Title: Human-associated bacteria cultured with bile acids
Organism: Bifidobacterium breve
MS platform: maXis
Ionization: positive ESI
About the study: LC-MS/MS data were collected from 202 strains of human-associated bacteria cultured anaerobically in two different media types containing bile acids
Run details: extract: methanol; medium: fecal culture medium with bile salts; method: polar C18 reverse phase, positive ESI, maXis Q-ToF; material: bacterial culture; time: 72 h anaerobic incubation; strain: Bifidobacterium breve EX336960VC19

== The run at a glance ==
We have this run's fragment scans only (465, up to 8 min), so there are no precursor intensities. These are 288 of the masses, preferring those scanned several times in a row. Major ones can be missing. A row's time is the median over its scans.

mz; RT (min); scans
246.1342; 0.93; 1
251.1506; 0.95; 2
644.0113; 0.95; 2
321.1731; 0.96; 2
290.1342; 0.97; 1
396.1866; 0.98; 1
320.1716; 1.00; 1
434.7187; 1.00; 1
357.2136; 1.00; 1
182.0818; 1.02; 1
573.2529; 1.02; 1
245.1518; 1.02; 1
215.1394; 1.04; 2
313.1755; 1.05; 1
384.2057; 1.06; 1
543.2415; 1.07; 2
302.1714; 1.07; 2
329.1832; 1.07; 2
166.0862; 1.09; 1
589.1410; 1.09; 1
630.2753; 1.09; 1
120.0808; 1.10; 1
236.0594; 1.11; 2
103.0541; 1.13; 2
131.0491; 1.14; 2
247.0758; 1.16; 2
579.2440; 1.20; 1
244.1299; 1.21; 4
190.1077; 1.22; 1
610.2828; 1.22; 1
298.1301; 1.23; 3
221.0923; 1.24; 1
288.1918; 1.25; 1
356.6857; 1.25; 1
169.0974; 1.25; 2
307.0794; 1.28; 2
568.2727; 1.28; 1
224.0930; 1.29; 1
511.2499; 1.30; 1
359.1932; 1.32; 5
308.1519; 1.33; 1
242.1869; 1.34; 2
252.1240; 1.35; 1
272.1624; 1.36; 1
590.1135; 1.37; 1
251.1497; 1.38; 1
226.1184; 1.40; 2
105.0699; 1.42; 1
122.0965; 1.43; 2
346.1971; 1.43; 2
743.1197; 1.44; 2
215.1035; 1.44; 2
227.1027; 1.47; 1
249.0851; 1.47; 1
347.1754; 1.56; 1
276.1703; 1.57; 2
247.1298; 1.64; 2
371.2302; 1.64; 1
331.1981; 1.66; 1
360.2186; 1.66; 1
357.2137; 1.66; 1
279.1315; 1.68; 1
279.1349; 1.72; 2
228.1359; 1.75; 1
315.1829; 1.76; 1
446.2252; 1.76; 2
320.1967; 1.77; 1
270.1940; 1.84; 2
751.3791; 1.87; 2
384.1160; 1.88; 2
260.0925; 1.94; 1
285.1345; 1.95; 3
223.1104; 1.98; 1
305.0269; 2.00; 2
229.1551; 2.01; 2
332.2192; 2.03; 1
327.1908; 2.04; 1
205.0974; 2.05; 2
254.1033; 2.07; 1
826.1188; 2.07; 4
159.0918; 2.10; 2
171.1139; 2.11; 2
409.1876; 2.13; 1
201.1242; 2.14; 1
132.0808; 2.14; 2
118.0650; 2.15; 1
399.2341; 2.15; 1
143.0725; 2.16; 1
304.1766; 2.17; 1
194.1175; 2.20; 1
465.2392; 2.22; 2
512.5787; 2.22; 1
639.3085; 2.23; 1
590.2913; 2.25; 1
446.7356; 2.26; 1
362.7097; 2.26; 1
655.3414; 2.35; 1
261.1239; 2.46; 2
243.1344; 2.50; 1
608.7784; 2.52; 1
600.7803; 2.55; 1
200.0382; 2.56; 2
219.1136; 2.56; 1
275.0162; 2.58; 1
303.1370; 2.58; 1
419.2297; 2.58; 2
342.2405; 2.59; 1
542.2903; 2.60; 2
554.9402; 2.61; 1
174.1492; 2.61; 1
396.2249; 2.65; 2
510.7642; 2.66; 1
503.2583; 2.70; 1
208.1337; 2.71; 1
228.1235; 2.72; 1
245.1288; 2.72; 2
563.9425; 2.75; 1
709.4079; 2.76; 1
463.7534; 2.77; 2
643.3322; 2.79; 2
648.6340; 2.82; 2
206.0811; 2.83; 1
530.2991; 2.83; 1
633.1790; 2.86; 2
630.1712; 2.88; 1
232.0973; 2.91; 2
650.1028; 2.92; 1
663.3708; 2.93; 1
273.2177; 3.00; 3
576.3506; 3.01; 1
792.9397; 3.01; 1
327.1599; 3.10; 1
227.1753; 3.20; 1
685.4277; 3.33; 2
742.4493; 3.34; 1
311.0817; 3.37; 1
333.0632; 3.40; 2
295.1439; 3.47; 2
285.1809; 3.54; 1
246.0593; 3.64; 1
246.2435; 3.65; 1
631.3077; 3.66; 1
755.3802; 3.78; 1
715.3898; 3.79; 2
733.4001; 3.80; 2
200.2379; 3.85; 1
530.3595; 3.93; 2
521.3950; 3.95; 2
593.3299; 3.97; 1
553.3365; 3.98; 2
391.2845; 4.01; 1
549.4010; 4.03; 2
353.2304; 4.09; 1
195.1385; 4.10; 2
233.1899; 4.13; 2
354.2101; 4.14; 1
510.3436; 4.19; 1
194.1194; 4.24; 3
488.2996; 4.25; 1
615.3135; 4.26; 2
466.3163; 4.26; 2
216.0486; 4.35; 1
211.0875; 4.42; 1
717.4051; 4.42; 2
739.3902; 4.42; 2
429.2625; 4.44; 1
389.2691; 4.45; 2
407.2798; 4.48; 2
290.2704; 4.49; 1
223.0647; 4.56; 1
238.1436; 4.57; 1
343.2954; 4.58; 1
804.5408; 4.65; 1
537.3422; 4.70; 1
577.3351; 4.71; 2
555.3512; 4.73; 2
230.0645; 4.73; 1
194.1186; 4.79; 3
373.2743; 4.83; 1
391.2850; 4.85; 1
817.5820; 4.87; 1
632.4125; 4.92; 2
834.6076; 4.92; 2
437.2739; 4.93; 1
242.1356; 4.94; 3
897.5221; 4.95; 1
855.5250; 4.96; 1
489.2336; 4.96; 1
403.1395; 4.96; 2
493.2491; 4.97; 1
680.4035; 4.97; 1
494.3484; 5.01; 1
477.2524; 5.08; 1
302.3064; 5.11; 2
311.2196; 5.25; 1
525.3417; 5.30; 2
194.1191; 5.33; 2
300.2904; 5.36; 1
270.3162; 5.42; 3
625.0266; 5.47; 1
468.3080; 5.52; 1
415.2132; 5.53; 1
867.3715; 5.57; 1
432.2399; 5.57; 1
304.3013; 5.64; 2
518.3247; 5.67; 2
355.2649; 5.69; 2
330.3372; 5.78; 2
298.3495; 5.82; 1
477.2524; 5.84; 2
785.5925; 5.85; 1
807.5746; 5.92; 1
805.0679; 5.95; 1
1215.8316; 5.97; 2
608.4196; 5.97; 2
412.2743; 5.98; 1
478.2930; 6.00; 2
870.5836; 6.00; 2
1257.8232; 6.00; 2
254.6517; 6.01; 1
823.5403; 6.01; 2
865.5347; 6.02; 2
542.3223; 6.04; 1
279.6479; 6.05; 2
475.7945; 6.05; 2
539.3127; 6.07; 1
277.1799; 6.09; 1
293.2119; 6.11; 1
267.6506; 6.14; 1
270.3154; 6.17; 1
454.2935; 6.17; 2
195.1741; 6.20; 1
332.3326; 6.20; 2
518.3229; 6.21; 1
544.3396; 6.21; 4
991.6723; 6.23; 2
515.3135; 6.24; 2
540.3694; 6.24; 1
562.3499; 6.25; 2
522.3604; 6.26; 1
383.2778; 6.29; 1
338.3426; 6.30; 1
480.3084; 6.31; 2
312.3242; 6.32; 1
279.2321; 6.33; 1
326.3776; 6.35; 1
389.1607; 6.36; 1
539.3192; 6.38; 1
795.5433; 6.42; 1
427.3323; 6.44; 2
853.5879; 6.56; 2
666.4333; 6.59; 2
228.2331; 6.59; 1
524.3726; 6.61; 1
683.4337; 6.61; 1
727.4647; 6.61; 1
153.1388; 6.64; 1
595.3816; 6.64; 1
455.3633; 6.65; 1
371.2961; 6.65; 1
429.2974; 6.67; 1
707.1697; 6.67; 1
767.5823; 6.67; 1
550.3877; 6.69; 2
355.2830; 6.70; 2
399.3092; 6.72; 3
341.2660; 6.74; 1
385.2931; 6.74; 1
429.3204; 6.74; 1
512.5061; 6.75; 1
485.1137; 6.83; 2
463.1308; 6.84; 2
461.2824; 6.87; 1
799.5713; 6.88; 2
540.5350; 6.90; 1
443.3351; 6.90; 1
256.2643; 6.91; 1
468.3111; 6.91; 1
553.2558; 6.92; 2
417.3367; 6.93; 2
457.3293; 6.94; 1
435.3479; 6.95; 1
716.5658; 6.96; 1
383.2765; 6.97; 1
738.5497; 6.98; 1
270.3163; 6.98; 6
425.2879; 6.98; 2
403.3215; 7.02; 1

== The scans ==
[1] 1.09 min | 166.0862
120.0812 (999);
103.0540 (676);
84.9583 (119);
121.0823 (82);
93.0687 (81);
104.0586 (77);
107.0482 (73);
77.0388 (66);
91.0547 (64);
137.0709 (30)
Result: [M+H]+ of C9H11NO2; probably Phenylalanine, NC(Cc1ccccc1)C(=O)O or a near isomer. Likely class: Carboxylic acids and derivatives.
Peak formulas, by exact mass:
120.0812 C8H10N+ (CH2O2 lost)
107.0482 C7H7O+ (C2H5NO lost)
103.0540 C8H7+ (CH5NO2 lost)
91.0547 C7H7+ (C2H5NO2 lost)
77.0388 C6H5+ (C3H7NO2 lost)
Structure candidates for C9H11NO2 [M+H]+, most likely first:
0.46 Phenylalanine, NC(Cc1ccccc1)C(=O)O
0.54 something else

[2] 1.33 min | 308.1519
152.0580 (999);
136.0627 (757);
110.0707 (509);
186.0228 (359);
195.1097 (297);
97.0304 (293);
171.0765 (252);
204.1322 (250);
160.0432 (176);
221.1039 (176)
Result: [M+H]+ of C16H22ClN3O; best candidate, uncertain: Tebuconazole, CC(C)(C)C(O)(CCc1ccc(Cl)cc1)Cn1cncn1. Some main peaks are unassigned, so the spectrum may be mixed.

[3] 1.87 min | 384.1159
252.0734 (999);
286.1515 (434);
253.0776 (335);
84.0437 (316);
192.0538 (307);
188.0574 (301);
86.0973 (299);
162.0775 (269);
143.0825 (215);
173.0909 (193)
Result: [M+H]+ of C14H17N5O8; best candidate, uncertain: S-N6-succinyladenosine, O=C(O)CC(Nc1ncnc2c1ncn2C1OC(CO)C(O)C1O)C(=O)O.
Peak formulas, by exact mass:
252.0734 C9H10N5O4+
192.0538 C9H8N2O3+•
162.0775 C7H8N5+
86.0973 C5H12N+
84.0437 C4H6NO+
Structure candidates for C14H17N5O8 [M+H]+, most likely first:
0.51 S-N6-succinyladenosine, O=C(O)CC(Nc1ncnc2c1ncn2C1OC(CO)C(O)C1O)C(=O)O
0.49 something else

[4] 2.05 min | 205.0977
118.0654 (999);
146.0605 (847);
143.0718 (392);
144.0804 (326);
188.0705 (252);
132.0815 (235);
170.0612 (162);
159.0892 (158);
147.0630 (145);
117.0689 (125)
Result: [M+H]+, C11H12N2O2, NC(Cc1c[nH]c2ccccc12)C(=O)O, Tryptophan [level 2] Regioisomers cannot be ruled out by MS2. (Indoles and derivatives).
Peak formulas, by exact mass:
188.0705 C11H10NO2+ (NH3 lost)
146.0605 C9H8NO+ (C2H5NO lost)
144.0804 C10H10N+ (CH3NO2 lost)
143.0718 C10H9N+•
132.0815 C9H10N+ (C2H3NO2 lost)
118.0654 C8H8N+ (C3H5NO2 lost)
117.0689 C9H9+ (C2H4N2O2 lost)

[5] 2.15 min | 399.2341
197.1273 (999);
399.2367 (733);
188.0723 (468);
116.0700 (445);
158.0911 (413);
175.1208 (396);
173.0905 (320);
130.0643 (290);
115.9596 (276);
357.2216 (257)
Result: Tentatively Pyroglutamylisoleucylarginine, CCC(C)C(NC(=O)C1CCC(=O)N1)C(=O)NC(CCCN=C(N)N)C(=O)O or a related isomer (C17H30N6O5, [M+H]+). This scan alone may not settle the call.
Peak formulas, by exact mass:
399.2367 C17H31N6O5+ (precursor)
197.1273 C10H17N2O2+
130.0643 C9H8N+
116.0700 C5H10NO2+
Structure candidates for C17H30N6O5 [M+H]+, most likely first:
0.11 Pyroglutamylisoleucylarginine, CCC(C)C(NC(=O)C1CCC(=O)N1)C(=O)NC(CCCN=C(N)N)C(=O)O
0.04 CC(C)CC(NC(=O)C1CCC(=O)N1)C(=O)NC(CCCN=C(N)N)C(=O)O
0.85 something else

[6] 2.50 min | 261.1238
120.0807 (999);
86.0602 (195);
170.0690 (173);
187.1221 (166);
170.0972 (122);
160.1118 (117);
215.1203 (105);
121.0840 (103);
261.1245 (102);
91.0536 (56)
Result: [M+H]+ of C14H16N2O3; best candidate, uncertain: cyclo(Phe-4-Hyp), O=C1C(Cc2ccccc2)N=C(O)C2CC(O)CN12. Likely class: Carboxylic acids and derivatives.
Peak formulas, by exact mass:
261.1245 C14H17N2O3+ (precursor)
187.1221 C12H15N2+ (C2H2O3 lost)
170.0972 C12H12N+ (C2H5NO3 lost)
170.0690 C7H10N2O3+•
160.1118 C11H14N+
120.0807 C8H10N+
91.0536 C7H7+
86.0602 C4H8NO+
Structure candidates for C14H16N2O3 [M+H]+, most likely first:
0.54 cyclo(Phe-4-Hyp), O=C1C(Cc2ccccc2)N=C(O)C2CC(O)CN12
0.12 cyclo(-L-Phe-D-6-Hyp), O=C1C(Cc2ccccc2)N=C(O)C2(O)CCCN12
0.07 3S-hydroxylcyclo(S-Pro-S-Phe), O=C1NC(Cc2ccccc2)C(=O)N2C(O)CCC12
0.04 O=C1NC(Cc2ccccc2)C(=O)N2CCC(O)C12
0.23 something else

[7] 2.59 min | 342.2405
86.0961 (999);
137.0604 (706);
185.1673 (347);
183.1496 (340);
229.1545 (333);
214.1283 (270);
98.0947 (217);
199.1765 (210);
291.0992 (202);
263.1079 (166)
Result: Tentatively diprotin A, CCC(C)C(N)C(=O)N1CCCC1C(=O)NC(C(=O)O)C(C)CC or a related isomer (C17H31N3O4, [M+H]+). This scan alone may not settle the call.
Peak formulas, by exact mass:
229.1545 C11H21N2O3+
183.1496 C10H19N2O+
137.0604 C8H9O2+
86.0961 C5H12N+
Structure candidates for C17H31N3O4 [M+H]+, most likely first:
0.39 diprotin A, CCC(C)C(N)C(=O)N1CCCC1C(=O)NC(C(=O)O)C(C)CC
0.06 Leu-Pro-Ile, CCC(C)C(NC(=O)C1CCCN1C(=O)C(N)CC(C)C)C(=O)O
0.06 Ile-Pro-Leu, CCC(C)C(N)C(=O)N1CCCC1C(=O)NC(CC(C)C)C(=O)O
0.49 something else

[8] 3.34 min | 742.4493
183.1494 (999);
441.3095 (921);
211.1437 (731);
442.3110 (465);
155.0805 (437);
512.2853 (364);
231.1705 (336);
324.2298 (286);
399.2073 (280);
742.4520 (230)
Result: Tentatively CCC(C)C(NC(=O)C(NC(=O)C1CCCN1C(=O)C(Cc1ccccc1)NC(=O)C1CCCN1C(=O)CN)C(C)CC)C(=O)NC(C(=O)O)C(C)C or a related isomer (C38H59N7O8, [M+H]+). Likely class: Polypeptides.
Peak formulas, by exact mass:
742.4520 C38H60N7O8+ (precursor)
512.2853 C27H38N5O5+
441.3095 C27H41N2O3+
399.2073 C26H27N2O2+
231.1705 C11H23N2O3+
211.1437 C11H19N2O2+
183.1494 C10H19N2O+
155.0805 C7H11N2O2+
Structure candidates for C38H59N7O8 [M+H]+, most likely first:
0.42 CCC(C)C(NC(=O)C(NC(=O)C1CCCN1C(=O)C(Cc1ccccc1)NC(=O)C1CCCN1C(=O)CN)C(C)CC)C(=O)NC(C(=O)O)C(C)C
0.12 CCC(C)C(NC(=O)C1CCCN1C(=O)C(Cc1ccccc1)NC(=O)C1CCCN1C(=O)CN)C(=O)NC(CC(C)C)C(=O)NC(C(=O)O)C(C)C
0.46 something else

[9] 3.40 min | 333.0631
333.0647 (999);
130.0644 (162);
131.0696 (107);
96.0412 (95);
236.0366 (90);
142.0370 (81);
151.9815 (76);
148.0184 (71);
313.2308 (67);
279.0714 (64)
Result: [M+Na]+ of C12H14N4O4S; probably Sulfadimethoxine, COc1cc(NS(=O)(=O)c2ccc(N)cc2)nc(OC)n1 or a near isomer. Another ion of the same compound would help confirm this.
Peak formulas, by exact mass:
333.0647 C12H14N4NaO4S+ (precursor)
236.0366 C11H10NO3S+ (CH4N3NaO lost)
142.0370 C6H5N3Na+
131.0696 C6H11O3+
130.0644 C9H8N+
96.0412 C3H7NNaO+

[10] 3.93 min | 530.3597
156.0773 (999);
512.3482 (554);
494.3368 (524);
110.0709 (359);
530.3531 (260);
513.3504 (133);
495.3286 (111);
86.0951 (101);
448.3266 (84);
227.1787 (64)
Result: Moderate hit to His-DCA, CC(CCC(=O)NC(Cc1c[nH]cn1)C(=O)O)C1CCC2C3CCC4CC(O)CCC4(C)C3CC(O)C12C; C30H47N3O5 as [M+H]+. The formula is firmer than the structure. Ambiguous: His-CDCA (CC(CCC(=O)NC(Cc1c[nH]cn1)C(=O)O)C1CCC2C3C(O)CC4CC(O)CCC4(C)C3CCC12C) fits too.
Peak formulas, by exact mass:
530.3531 C30H48N3O5+ (precursor)
512.3482 C30H46N3O4+ (H2O lost)
494.3368 C30H44N3O3+ (2 H2O lost)
227.1787 C17H23+
156.0773 C6H10N3O2+
110.0709 C5H8N3+

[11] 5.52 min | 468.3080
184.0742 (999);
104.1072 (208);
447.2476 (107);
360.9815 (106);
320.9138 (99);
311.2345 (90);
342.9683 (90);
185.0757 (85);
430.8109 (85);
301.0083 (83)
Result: [M+H]+ of LPC 14:0, C22H46NO7P (rule-based lipid annotation). The spectrum gives chain length, not branching or attachment site.
Peak formulas, by exact mass:
311.2345 C15H36O4P+
104.1072 C5H14NO+

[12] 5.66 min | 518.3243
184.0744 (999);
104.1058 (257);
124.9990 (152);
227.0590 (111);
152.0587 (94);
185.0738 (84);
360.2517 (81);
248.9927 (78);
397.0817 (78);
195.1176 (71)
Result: LPC 18:3, C26H48NO7P, [M+H]+; lysophosphatidylcholine by its class-specific fragments.
Peak formulas, by exact mass:
195.1176 C15H15+
124.9990 C2H6O4P+

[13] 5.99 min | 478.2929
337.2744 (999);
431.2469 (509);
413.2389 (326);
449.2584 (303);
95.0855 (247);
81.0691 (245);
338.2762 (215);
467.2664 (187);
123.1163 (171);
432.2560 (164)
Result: Level 3: LPE 18:2 | C23H44NO7P | [M+H]+.
Peak formulas, by exact mass:
337.2744 C21H37O3+
123.1163 C9H15+
95.0855 C7H11+
81.0691 C6H9+

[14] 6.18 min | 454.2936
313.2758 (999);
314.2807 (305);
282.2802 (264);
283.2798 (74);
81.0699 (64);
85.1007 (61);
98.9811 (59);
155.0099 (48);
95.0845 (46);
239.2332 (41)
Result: [M+H]+ of LPE 16:0, C21H44NO7P (rule-based lipid annotation).
Peak formulas, by exact mass:
282.2802 C18H36NO+
155.0099 C3H8O5P+
95.0845 C7H11+
85.1007 C6H13+
81.0699 C6H9+

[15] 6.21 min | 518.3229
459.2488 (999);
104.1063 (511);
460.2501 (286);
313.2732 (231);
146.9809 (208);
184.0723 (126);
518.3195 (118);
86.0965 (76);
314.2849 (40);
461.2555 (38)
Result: C24H50NO7P, [M+Na]+: LPC 16:0 or an isomer (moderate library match). Belongs to lysophosphatidylcholine.
Peak formulas, by exact mass:
518.3195 C24H50NNaO7P+ (precursor)
459.2488 C21H41NaO7P+ (C3H9N lost)
313.2732 C19H37O3+
146.9809 C2H5NaO4P+
104.1063 C5H14NO+
86.0965 C5H12N+

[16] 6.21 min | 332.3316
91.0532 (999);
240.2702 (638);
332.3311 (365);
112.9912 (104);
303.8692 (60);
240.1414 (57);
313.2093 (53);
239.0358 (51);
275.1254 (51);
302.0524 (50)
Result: [M]+ of C23H42N; probably Benzyl-dimethyl-tetradecylammonium, CCCCCCCCCCCCCC[N+](C)(C)Cc1ccccc1 or a near isomer. Likely class: Benzene and substituted derivatives.
Peak formulas, by exact mass:
332.3311 C23H42N+ (precursor)
91.0532 C7H7+
Structure candidates, most likely first:
0.42 Benzyl-dimethyl-tetradecylammonium, CCCCCCCCCCCCCC[N+](C)(C)Cc1ccccc1 as [M]+
0.05 Piptamine(antibiotic), CCCCCCCCCCCCCCCN(C)Cc1ccccc1 as [M+H]+
0.04 N-benzylhexadecan-1-amine, CCCCCCCCCCCCCCCCNCc1ccccc1 as [M+H]+
0.49 something else

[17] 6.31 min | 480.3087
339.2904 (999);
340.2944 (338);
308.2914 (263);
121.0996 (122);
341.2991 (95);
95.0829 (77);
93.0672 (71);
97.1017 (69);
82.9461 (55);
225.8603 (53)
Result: Fragments are those of a lysophosphatidylethanolamine. Mass fits LPE 18:1, C23H46NO7P, as [M+H]+. Double-bond position and branching are not determined.
Peak formulas, by exact mass:
339.2904 C21H39O3+
97.1017 C7H13+

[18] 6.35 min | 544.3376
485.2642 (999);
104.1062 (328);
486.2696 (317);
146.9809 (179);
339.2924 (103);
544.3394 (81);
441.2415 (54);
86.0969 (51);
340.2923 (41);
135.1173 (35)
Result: Tentative: LPC 18:1 (C26H52NO7P, [M+Na]+). The chain is known only by its carbons and double bonds. (lysophosphatidylcholine).
Peak formulas, by exact mass:
544.3394 C26H52NNaO7P+ (precursor)
485.2642 C23H43NaO7P+ (C3H9N lost)
339.2924 C24H37N+•
146.9809 C2H5NaO4P+
135.1173 C10H15+
104.1062 C5H14NO+
86.0969 C5H12N+

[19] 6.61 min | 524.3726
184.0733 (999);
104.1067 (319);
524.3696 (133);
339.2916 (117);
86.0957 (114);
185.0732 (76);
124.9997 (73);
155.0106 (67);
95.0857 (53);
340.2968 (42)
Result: Lipid: LPC 18:0 (C26H54NO7P, [M+H]+).
Peak formulas, by exact mass:
524.3696 C26H55NO7P+ (precursor)
339.2916 C24H37N+•
184.0733 C5H15NO4P+
155.0106 C3H8O5P+
124.9997 C2H6O4P+
104.1067 C5H14NO+
95.0857 C7H11+
86.0957 C5H12N+

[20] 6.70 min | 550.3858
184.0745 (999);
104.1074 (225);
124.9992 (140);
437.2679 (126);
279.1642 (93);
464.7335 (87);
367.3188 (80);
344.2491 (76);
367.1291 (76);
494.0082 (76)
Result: Fragments are those of a lysophosphatidylcholine. Mass fits LPC 20:1, C28H56NO7P, as [M+H]+. Double-bond position and branching are not determined.
Peak formulas, by exact mass:
437.2679 C21H42O7P+
367.3188 C23H43O3+
124.9992 C2H6O4P+
104.1074 C5H14NO+

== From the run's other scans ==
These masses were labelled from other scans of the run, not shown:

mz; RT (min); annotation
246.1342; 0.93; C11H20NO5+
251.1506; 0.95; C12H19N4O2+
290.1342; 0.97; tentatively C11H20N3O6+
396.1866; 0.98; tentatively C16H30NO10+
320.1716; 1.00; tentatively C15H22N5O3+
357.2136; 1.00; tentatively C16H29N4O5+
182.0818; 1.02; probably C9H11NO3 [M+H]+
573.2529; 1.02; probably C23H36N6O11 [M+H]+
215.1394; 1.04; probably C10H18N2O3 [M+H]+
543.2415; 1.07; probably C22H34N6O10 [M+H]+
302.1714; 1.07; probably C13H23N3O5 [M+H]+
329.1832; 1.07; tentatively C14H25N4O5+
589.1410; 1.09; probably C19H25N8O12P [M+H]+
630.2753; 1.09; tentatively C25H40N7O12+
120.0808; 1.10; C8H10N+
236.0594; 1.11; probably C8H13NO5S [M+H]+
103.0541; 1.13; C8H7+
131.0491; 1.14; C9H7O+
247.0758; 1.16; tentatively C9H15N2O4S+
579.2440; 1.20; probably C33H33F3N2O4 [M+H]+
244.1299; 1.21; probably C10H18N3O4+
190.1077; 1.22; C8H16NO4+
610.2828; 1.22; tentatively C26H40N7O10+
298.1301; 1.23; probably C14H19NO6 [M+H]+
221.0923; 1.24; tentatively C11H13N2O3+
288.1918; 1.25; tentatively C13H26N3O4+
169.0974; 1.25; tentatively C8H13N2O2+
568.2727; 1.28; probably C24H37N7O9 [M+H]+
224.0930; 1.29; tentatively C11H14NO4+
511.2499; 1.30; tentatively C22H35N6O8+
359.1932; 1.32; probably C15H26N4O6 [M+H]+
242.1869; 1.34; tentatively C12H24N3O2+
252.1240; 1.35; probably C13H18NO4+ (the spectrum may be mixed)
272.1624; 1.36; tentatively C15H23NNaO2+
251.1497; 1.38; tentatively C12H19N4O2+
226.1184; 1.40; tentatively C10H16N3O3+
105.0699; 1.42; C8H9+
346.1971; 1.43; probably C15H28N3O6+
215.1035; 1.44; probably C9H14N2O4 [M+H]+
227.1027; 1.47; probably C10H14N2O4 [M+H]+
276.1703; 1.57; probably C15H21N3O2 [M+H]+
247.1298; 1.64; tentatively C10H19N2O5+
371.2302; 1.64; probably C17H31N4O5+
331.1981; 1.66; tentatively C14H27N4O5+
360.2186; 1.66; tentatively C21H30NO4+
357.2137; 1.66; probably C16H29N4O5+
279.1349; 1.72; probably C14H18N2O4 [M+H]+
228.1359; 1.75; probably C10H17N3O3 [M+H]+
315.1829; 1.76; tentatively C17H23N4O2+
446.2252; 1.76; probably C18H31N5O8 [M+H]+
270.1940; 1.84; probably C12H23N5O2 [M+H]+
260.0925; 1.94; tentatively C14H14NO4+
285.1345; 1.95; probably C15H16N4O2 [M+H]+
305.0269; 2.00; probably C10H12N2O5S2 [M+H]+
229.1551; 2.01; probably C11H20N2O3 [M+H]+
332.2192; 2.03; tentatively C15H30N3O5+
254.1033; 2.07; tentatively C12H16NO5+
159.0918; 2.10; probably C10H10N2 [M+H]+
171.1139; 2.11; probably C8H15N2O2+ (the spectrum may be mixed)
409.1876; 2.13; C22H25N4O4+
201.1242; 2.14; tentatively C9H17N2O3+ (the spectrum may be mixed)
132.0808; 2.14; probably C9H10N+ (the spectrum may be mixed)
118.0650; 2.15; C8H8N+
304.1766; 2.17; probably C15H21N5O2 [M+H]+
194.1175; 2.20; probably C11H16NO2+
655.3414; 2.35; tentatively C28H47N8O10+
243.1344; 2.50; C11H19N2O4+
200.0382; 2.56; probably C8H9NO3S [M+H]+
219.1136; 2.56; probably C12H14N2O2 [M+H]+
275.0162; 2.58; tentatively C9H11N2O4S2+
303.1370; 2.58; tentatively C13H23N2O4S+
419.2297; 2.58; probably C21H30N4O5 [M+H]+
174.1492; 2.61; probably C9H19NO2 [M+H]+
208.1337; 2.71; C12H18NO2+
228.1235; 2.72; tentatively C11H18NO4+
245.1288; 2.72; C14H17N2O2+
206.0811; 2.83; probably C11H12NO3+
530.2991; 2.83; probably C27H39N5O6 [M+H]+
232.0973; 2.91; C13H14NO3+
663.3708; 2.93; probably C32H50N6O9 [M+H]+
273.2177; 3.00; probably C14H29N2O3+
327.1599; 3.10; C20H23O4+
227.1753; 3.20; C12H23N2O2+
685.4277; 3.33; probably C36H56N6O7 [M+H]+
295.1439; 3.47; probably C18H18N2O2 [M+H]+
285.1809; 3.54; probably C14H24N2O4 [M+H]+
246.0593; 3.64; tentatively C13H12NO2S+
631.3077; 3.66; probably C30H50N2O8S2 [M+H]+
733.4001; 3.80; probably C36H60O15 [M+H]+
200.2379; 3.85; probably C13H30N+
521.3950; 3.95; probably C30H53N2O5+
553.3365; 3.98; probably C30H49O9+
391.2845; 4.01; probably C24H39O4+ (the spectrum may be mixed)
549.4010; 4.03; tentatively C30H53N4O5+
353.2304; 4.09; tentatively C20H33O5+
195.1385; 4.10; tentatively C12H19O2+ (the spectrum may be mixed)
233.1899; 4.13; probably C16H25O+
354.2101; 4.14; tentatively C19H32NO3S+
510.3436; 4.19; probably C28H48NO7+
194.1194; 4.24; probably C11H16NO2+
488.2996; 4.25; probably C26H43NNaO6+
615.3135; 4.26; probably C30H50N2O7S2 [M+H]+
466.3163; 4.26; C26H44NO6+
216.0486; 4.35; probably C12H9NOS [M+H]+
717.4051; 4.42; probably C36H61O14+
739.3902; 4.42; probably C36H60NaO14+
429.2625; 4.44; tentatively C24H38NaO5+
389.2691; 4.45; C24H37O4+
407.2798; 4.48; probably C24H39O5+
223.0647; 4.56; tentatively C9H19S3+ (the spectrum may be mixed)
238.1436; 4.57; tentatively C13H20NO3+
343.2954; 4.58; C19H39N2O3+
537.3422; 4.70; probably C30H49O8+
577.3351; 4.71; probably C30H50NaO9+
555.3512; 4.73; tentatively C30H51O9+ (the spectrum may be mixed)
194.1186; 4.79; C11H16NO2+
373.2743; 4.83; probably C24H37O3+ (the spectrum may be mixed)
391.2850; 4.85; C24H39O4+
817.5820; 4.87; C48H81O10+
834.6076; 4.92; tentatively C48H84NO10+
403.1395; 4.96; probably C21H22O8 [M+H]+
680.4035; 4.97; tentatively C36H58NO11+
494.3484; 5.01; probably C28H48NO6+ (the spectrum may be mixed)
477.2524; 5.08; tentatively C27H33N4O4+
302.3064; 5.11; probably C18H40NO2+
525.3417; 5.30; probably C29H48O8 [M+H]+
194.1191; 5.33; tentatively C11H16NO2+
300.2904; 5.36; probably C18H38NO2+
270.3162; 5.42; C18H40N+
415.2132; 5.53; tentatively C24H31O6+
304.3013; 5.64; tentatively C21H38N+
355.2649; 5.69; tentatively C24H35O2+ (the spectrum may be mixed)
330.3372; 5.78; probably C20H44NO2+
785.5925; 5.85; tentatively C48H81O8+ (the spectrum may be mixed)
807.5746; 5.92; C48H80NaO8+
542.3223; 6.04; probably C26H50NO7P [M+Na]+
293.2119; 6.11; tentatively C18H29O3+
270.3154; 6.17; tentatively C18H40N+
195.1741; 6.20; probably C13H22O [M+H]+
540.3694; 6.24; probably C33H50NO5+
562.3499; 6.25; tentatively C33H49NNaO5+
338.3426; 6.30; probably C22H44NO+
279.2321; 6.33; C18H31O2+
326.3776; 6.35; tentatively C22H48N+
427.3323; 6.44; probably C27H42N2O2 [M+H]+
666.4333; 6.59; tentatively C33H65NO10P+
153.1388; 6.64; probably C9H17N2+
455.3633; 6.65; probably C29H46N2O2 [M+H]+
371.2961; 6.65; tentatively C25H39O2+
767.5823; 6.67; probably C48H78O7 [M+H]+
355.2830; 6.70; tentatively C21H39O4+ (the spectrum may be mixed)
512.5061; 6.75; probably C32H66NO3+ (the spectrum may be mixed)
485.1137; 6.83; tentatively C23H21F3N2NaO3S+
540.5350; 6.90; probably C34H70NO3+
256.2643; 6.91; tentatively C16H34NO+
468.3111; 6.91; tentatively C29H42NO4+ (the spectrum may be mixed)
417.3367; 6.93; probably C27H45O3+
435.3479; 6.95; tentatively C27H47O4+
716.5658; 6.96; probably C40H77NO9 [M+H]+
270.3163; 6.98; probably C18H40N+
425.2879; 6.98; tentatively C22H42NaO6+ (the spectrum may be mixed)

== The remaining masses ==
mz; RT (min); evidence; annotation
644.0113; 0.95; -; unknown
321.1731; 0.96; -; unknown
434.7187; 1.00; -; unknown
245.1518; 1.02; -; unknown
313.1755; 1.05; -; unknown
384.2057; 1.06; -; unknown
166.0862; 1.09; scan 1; likely Phenylalanine or an isomer, C9H11NO2 [M+H]+
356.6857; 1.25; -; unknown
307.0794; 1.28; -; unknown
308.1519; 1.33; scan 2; tentatively Tebuconazole, C16H22ClN3O [M+H]+ (the spectrum may be mixed)
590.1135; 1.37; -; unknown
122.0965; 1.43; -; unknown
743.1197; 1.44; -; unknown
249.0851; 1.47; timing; probably [M+Na]+ of the molecule that gives 227.1027 (C10H14N2O4)
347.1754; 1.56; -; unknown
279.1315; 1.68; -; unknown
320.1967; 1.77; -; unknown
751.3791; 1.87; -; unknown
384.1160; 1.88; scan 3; tentatively S-N6-succinyladenosine, C14H17N5O8 [M+H]+
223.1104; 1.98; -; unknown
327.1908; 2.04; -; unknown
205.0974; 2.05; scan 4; putatively Tryptophan, C11H12N2O2 [M+H]+
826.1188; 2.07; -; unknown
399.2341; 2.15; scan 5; tentatively Pyroglutamylisoleucylarginine or an isomer, C17H30N6O5 [M+H]+
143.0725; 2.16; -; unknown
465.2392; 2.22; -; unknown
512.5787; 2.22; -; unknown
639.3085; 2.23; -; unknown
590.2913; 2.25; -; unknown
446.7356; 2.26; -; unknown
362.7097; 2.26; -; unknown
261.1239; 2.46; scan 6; tentatively cyclo(Phe-4-Hyp), C14H16N2O3 [M+H]+
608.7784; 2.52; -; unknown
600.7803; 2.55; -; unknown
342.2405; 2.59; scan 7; tentatively diprotin A or an isomer, C17H31N3O4 [M+H]+
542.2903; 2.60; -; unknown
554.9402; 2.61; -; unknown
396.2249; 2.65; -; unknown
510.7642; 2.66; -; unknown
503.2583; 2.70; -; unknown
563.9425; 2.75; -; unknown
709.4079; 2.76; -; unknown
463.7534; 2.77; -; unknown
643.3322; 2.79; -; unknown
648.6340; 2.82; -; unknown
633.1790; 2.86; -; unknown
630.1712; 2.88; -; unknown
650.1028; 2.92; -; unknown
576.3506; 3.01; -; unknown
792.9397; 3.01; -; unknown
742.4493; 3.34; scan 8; tentatively CCC(C)C(NC(=O)C(NC(=O)C1CCCN1C(=O)C(Cc1ccccc1)NC(=O)C1CCCN1C(=O)CN)C(C)CC)C(=O)NC(C(=O)O)C(C)C or an isomer, C38H59N7O8 [M+H]+
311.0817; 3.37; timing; probably [M+H]+ of the molecule that gives 333.0632 (likely Sulfadimethoxine or an isomer), often an added standard
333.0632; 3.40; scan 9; likely Sulfadimethoxine or an isomer, C12H14N4O4S [M+Na]+, often an added standard
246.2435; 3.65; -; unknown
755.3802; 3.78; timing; probably [M+Na]+ of the molecule that gives 733.4001 (C36H60O15)
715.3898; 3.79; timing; probably [M+H-H2O]+ of the molecule that gives 733.4001 (C36H60O15)
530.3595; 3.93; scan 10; tentatively His-DCA or an isomer, C30H47N3O5 [M+H]+
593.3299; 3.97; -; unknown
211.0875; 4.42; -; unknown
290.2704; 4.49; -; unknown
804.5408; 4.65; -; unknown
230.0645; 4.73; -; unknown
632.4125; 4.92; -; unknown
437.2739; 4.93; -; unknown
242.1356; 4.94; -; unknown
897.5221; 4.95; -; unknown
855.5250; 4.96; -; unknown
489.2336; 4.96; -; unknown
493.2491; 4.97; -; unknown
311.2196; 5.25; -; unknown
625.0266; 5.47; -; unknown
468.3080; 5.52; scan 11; LPC 14:0, C22H46NO7P [M+H]+
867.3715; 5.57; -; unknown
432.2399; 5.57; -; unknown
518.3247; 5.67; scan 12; LPC 18:3, C26H48NO7P [M+H]+
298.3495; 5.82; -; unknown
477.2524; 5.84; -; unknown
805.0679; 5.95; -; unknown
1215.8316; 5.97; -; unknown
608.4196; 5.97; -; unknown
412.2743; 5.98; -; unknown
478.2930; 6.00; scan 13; LPE 18:2, C23H44NO7P [M+H]+
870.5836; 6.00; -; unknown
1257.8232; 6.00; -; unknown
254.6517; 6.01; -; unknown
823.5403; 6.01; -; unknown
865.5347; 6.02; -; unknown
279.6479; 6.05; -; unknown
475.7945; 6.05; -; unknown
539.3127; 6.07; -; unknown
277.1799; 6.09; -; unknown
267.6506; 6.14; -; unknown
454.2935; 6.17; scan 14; LPE 16:0, C21H44NO7P [M+H]+
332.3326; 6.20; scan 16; likely Benzyl-dimethyl-tetradecylammonium or an isomer, C23H42N [M]+, usually a lab contaminant
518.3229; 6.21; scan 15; tentatively LPC 16:0 or an isomer, C24H50NO7P [M+Na]+
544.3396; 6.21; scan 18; tentatively LPC 18:1 or an isomer, C26H52NO7P [M+Na]+
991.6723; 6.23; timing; probably [2M+H]+ of the molecule that gives 518.3229 (tentatively LPC 16:0 or an isomer)
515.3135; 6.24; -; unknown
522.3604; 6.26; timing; probably [M+H]+ of the molecule that gives 544.3396 (tentatively LPC 18:1 or an isomer)
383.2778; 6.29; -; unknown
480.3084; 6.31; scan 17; LPE 18:1, C23H46NO7P [M+H]+
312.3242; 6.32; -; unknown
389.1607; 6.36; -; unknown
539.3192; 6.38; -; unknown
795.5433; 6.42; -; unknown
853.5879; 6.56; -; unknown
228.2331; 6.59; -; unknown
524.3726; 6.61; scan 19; LPC 18:0, C26H54NO7P [M+H]+
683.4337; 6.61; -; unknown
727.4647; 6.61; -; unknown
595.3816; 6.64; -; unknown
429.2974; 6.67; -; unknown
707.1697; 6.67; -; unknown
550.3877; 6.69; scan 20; LPC 20:1, C28H56NO7P [M+H]+
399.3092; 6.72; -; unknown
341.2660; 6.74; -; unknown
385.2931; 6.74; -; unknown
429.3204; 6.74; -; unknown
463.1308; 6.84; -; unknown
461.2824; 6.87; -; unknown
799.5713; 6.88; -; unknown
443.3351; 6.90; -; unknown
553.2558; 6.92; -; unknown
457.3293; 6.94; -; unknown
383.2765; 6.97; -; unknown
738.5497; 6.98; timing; probably [M+Na]+ of the molecule that gives 716.5658 (C40H77NO9)
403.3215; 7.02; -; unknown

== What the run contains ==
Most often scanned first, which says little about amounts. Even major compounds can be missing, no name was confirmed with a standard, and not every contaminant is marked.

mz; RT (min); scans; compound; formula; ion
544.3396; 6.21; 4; tentatively LPC 18:1 or an isomer; C26H52NO7P; [M+Na]+
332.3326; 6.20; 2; likely Benzyl-dimethyl-tetradecylammonium or an isomer, usually a lab contaminant; C23H42N; [M]+
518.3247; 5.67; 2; LPC 18:3; C26H48NO7P; [M+H]+
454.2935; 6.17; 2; LPE 16:0; C21H44NO7P; [M+H]+
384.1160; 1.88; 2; tentatively S-N6-succinyladenosine; C14H17N5O8; [M+H]+
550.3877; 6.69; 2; LPC 20:1; C28H56NO7P; [M+H]+
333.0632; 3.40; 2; likely Sulfadimethoxine or an isomer, often an added standard; C12H14N4O4S; [M+Na]+
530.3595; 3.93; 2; tentatively His-DCA or an isomer; C30H47N3O5; [M+H]+
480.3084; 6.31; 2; LPE 18:1; C23H46NO7P; [M+H]+
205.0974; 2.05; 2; putatively Tryptophan; C11H12N2O2; [M+H]+
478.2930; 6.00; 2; LPE 18:2; C23H44NO7P; [M+H]+
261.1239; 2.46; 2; tentatively cyclo(Phe-4-Hyp); C14H16N2O3; [M+H]+
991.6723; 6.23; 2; tentatively LPC 16:0 or an isomer; C24H50NO7P; probably [2M+H]+
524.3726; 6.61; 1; LPC 18:0; C26H54NO7P; [M+H]+
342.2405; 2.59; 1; tentatively diprotin A or an isomer; C17H31N3O4; [M+H]+
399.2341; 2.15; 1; tentatively Pyroglutamylisoleucylarginine or an isomer; C17H30N6O5; [M+H]+
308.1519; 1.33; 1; tentatively Tebuconazole (the spectrum may be mixed); C16H22ClN3O; [M+H]+
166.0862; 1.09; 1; likely Phenylalanine or an isomer; C9H11NO2; [M+H]+
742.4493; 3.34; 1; tentatively CCC(C)C(NC(=O)C(NC(=O)C1CCCN1C(=O)C(Cc1ccccc1)NC(=O)C1CCCN1C(=O)CN)C(C)CC)C(=O)NC(C(=O)O)C(C)C or an isomer; C38H59N7O8; [M+H]+
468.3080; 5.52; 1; LPC 14:0; C22H46NO7P; [M+H]+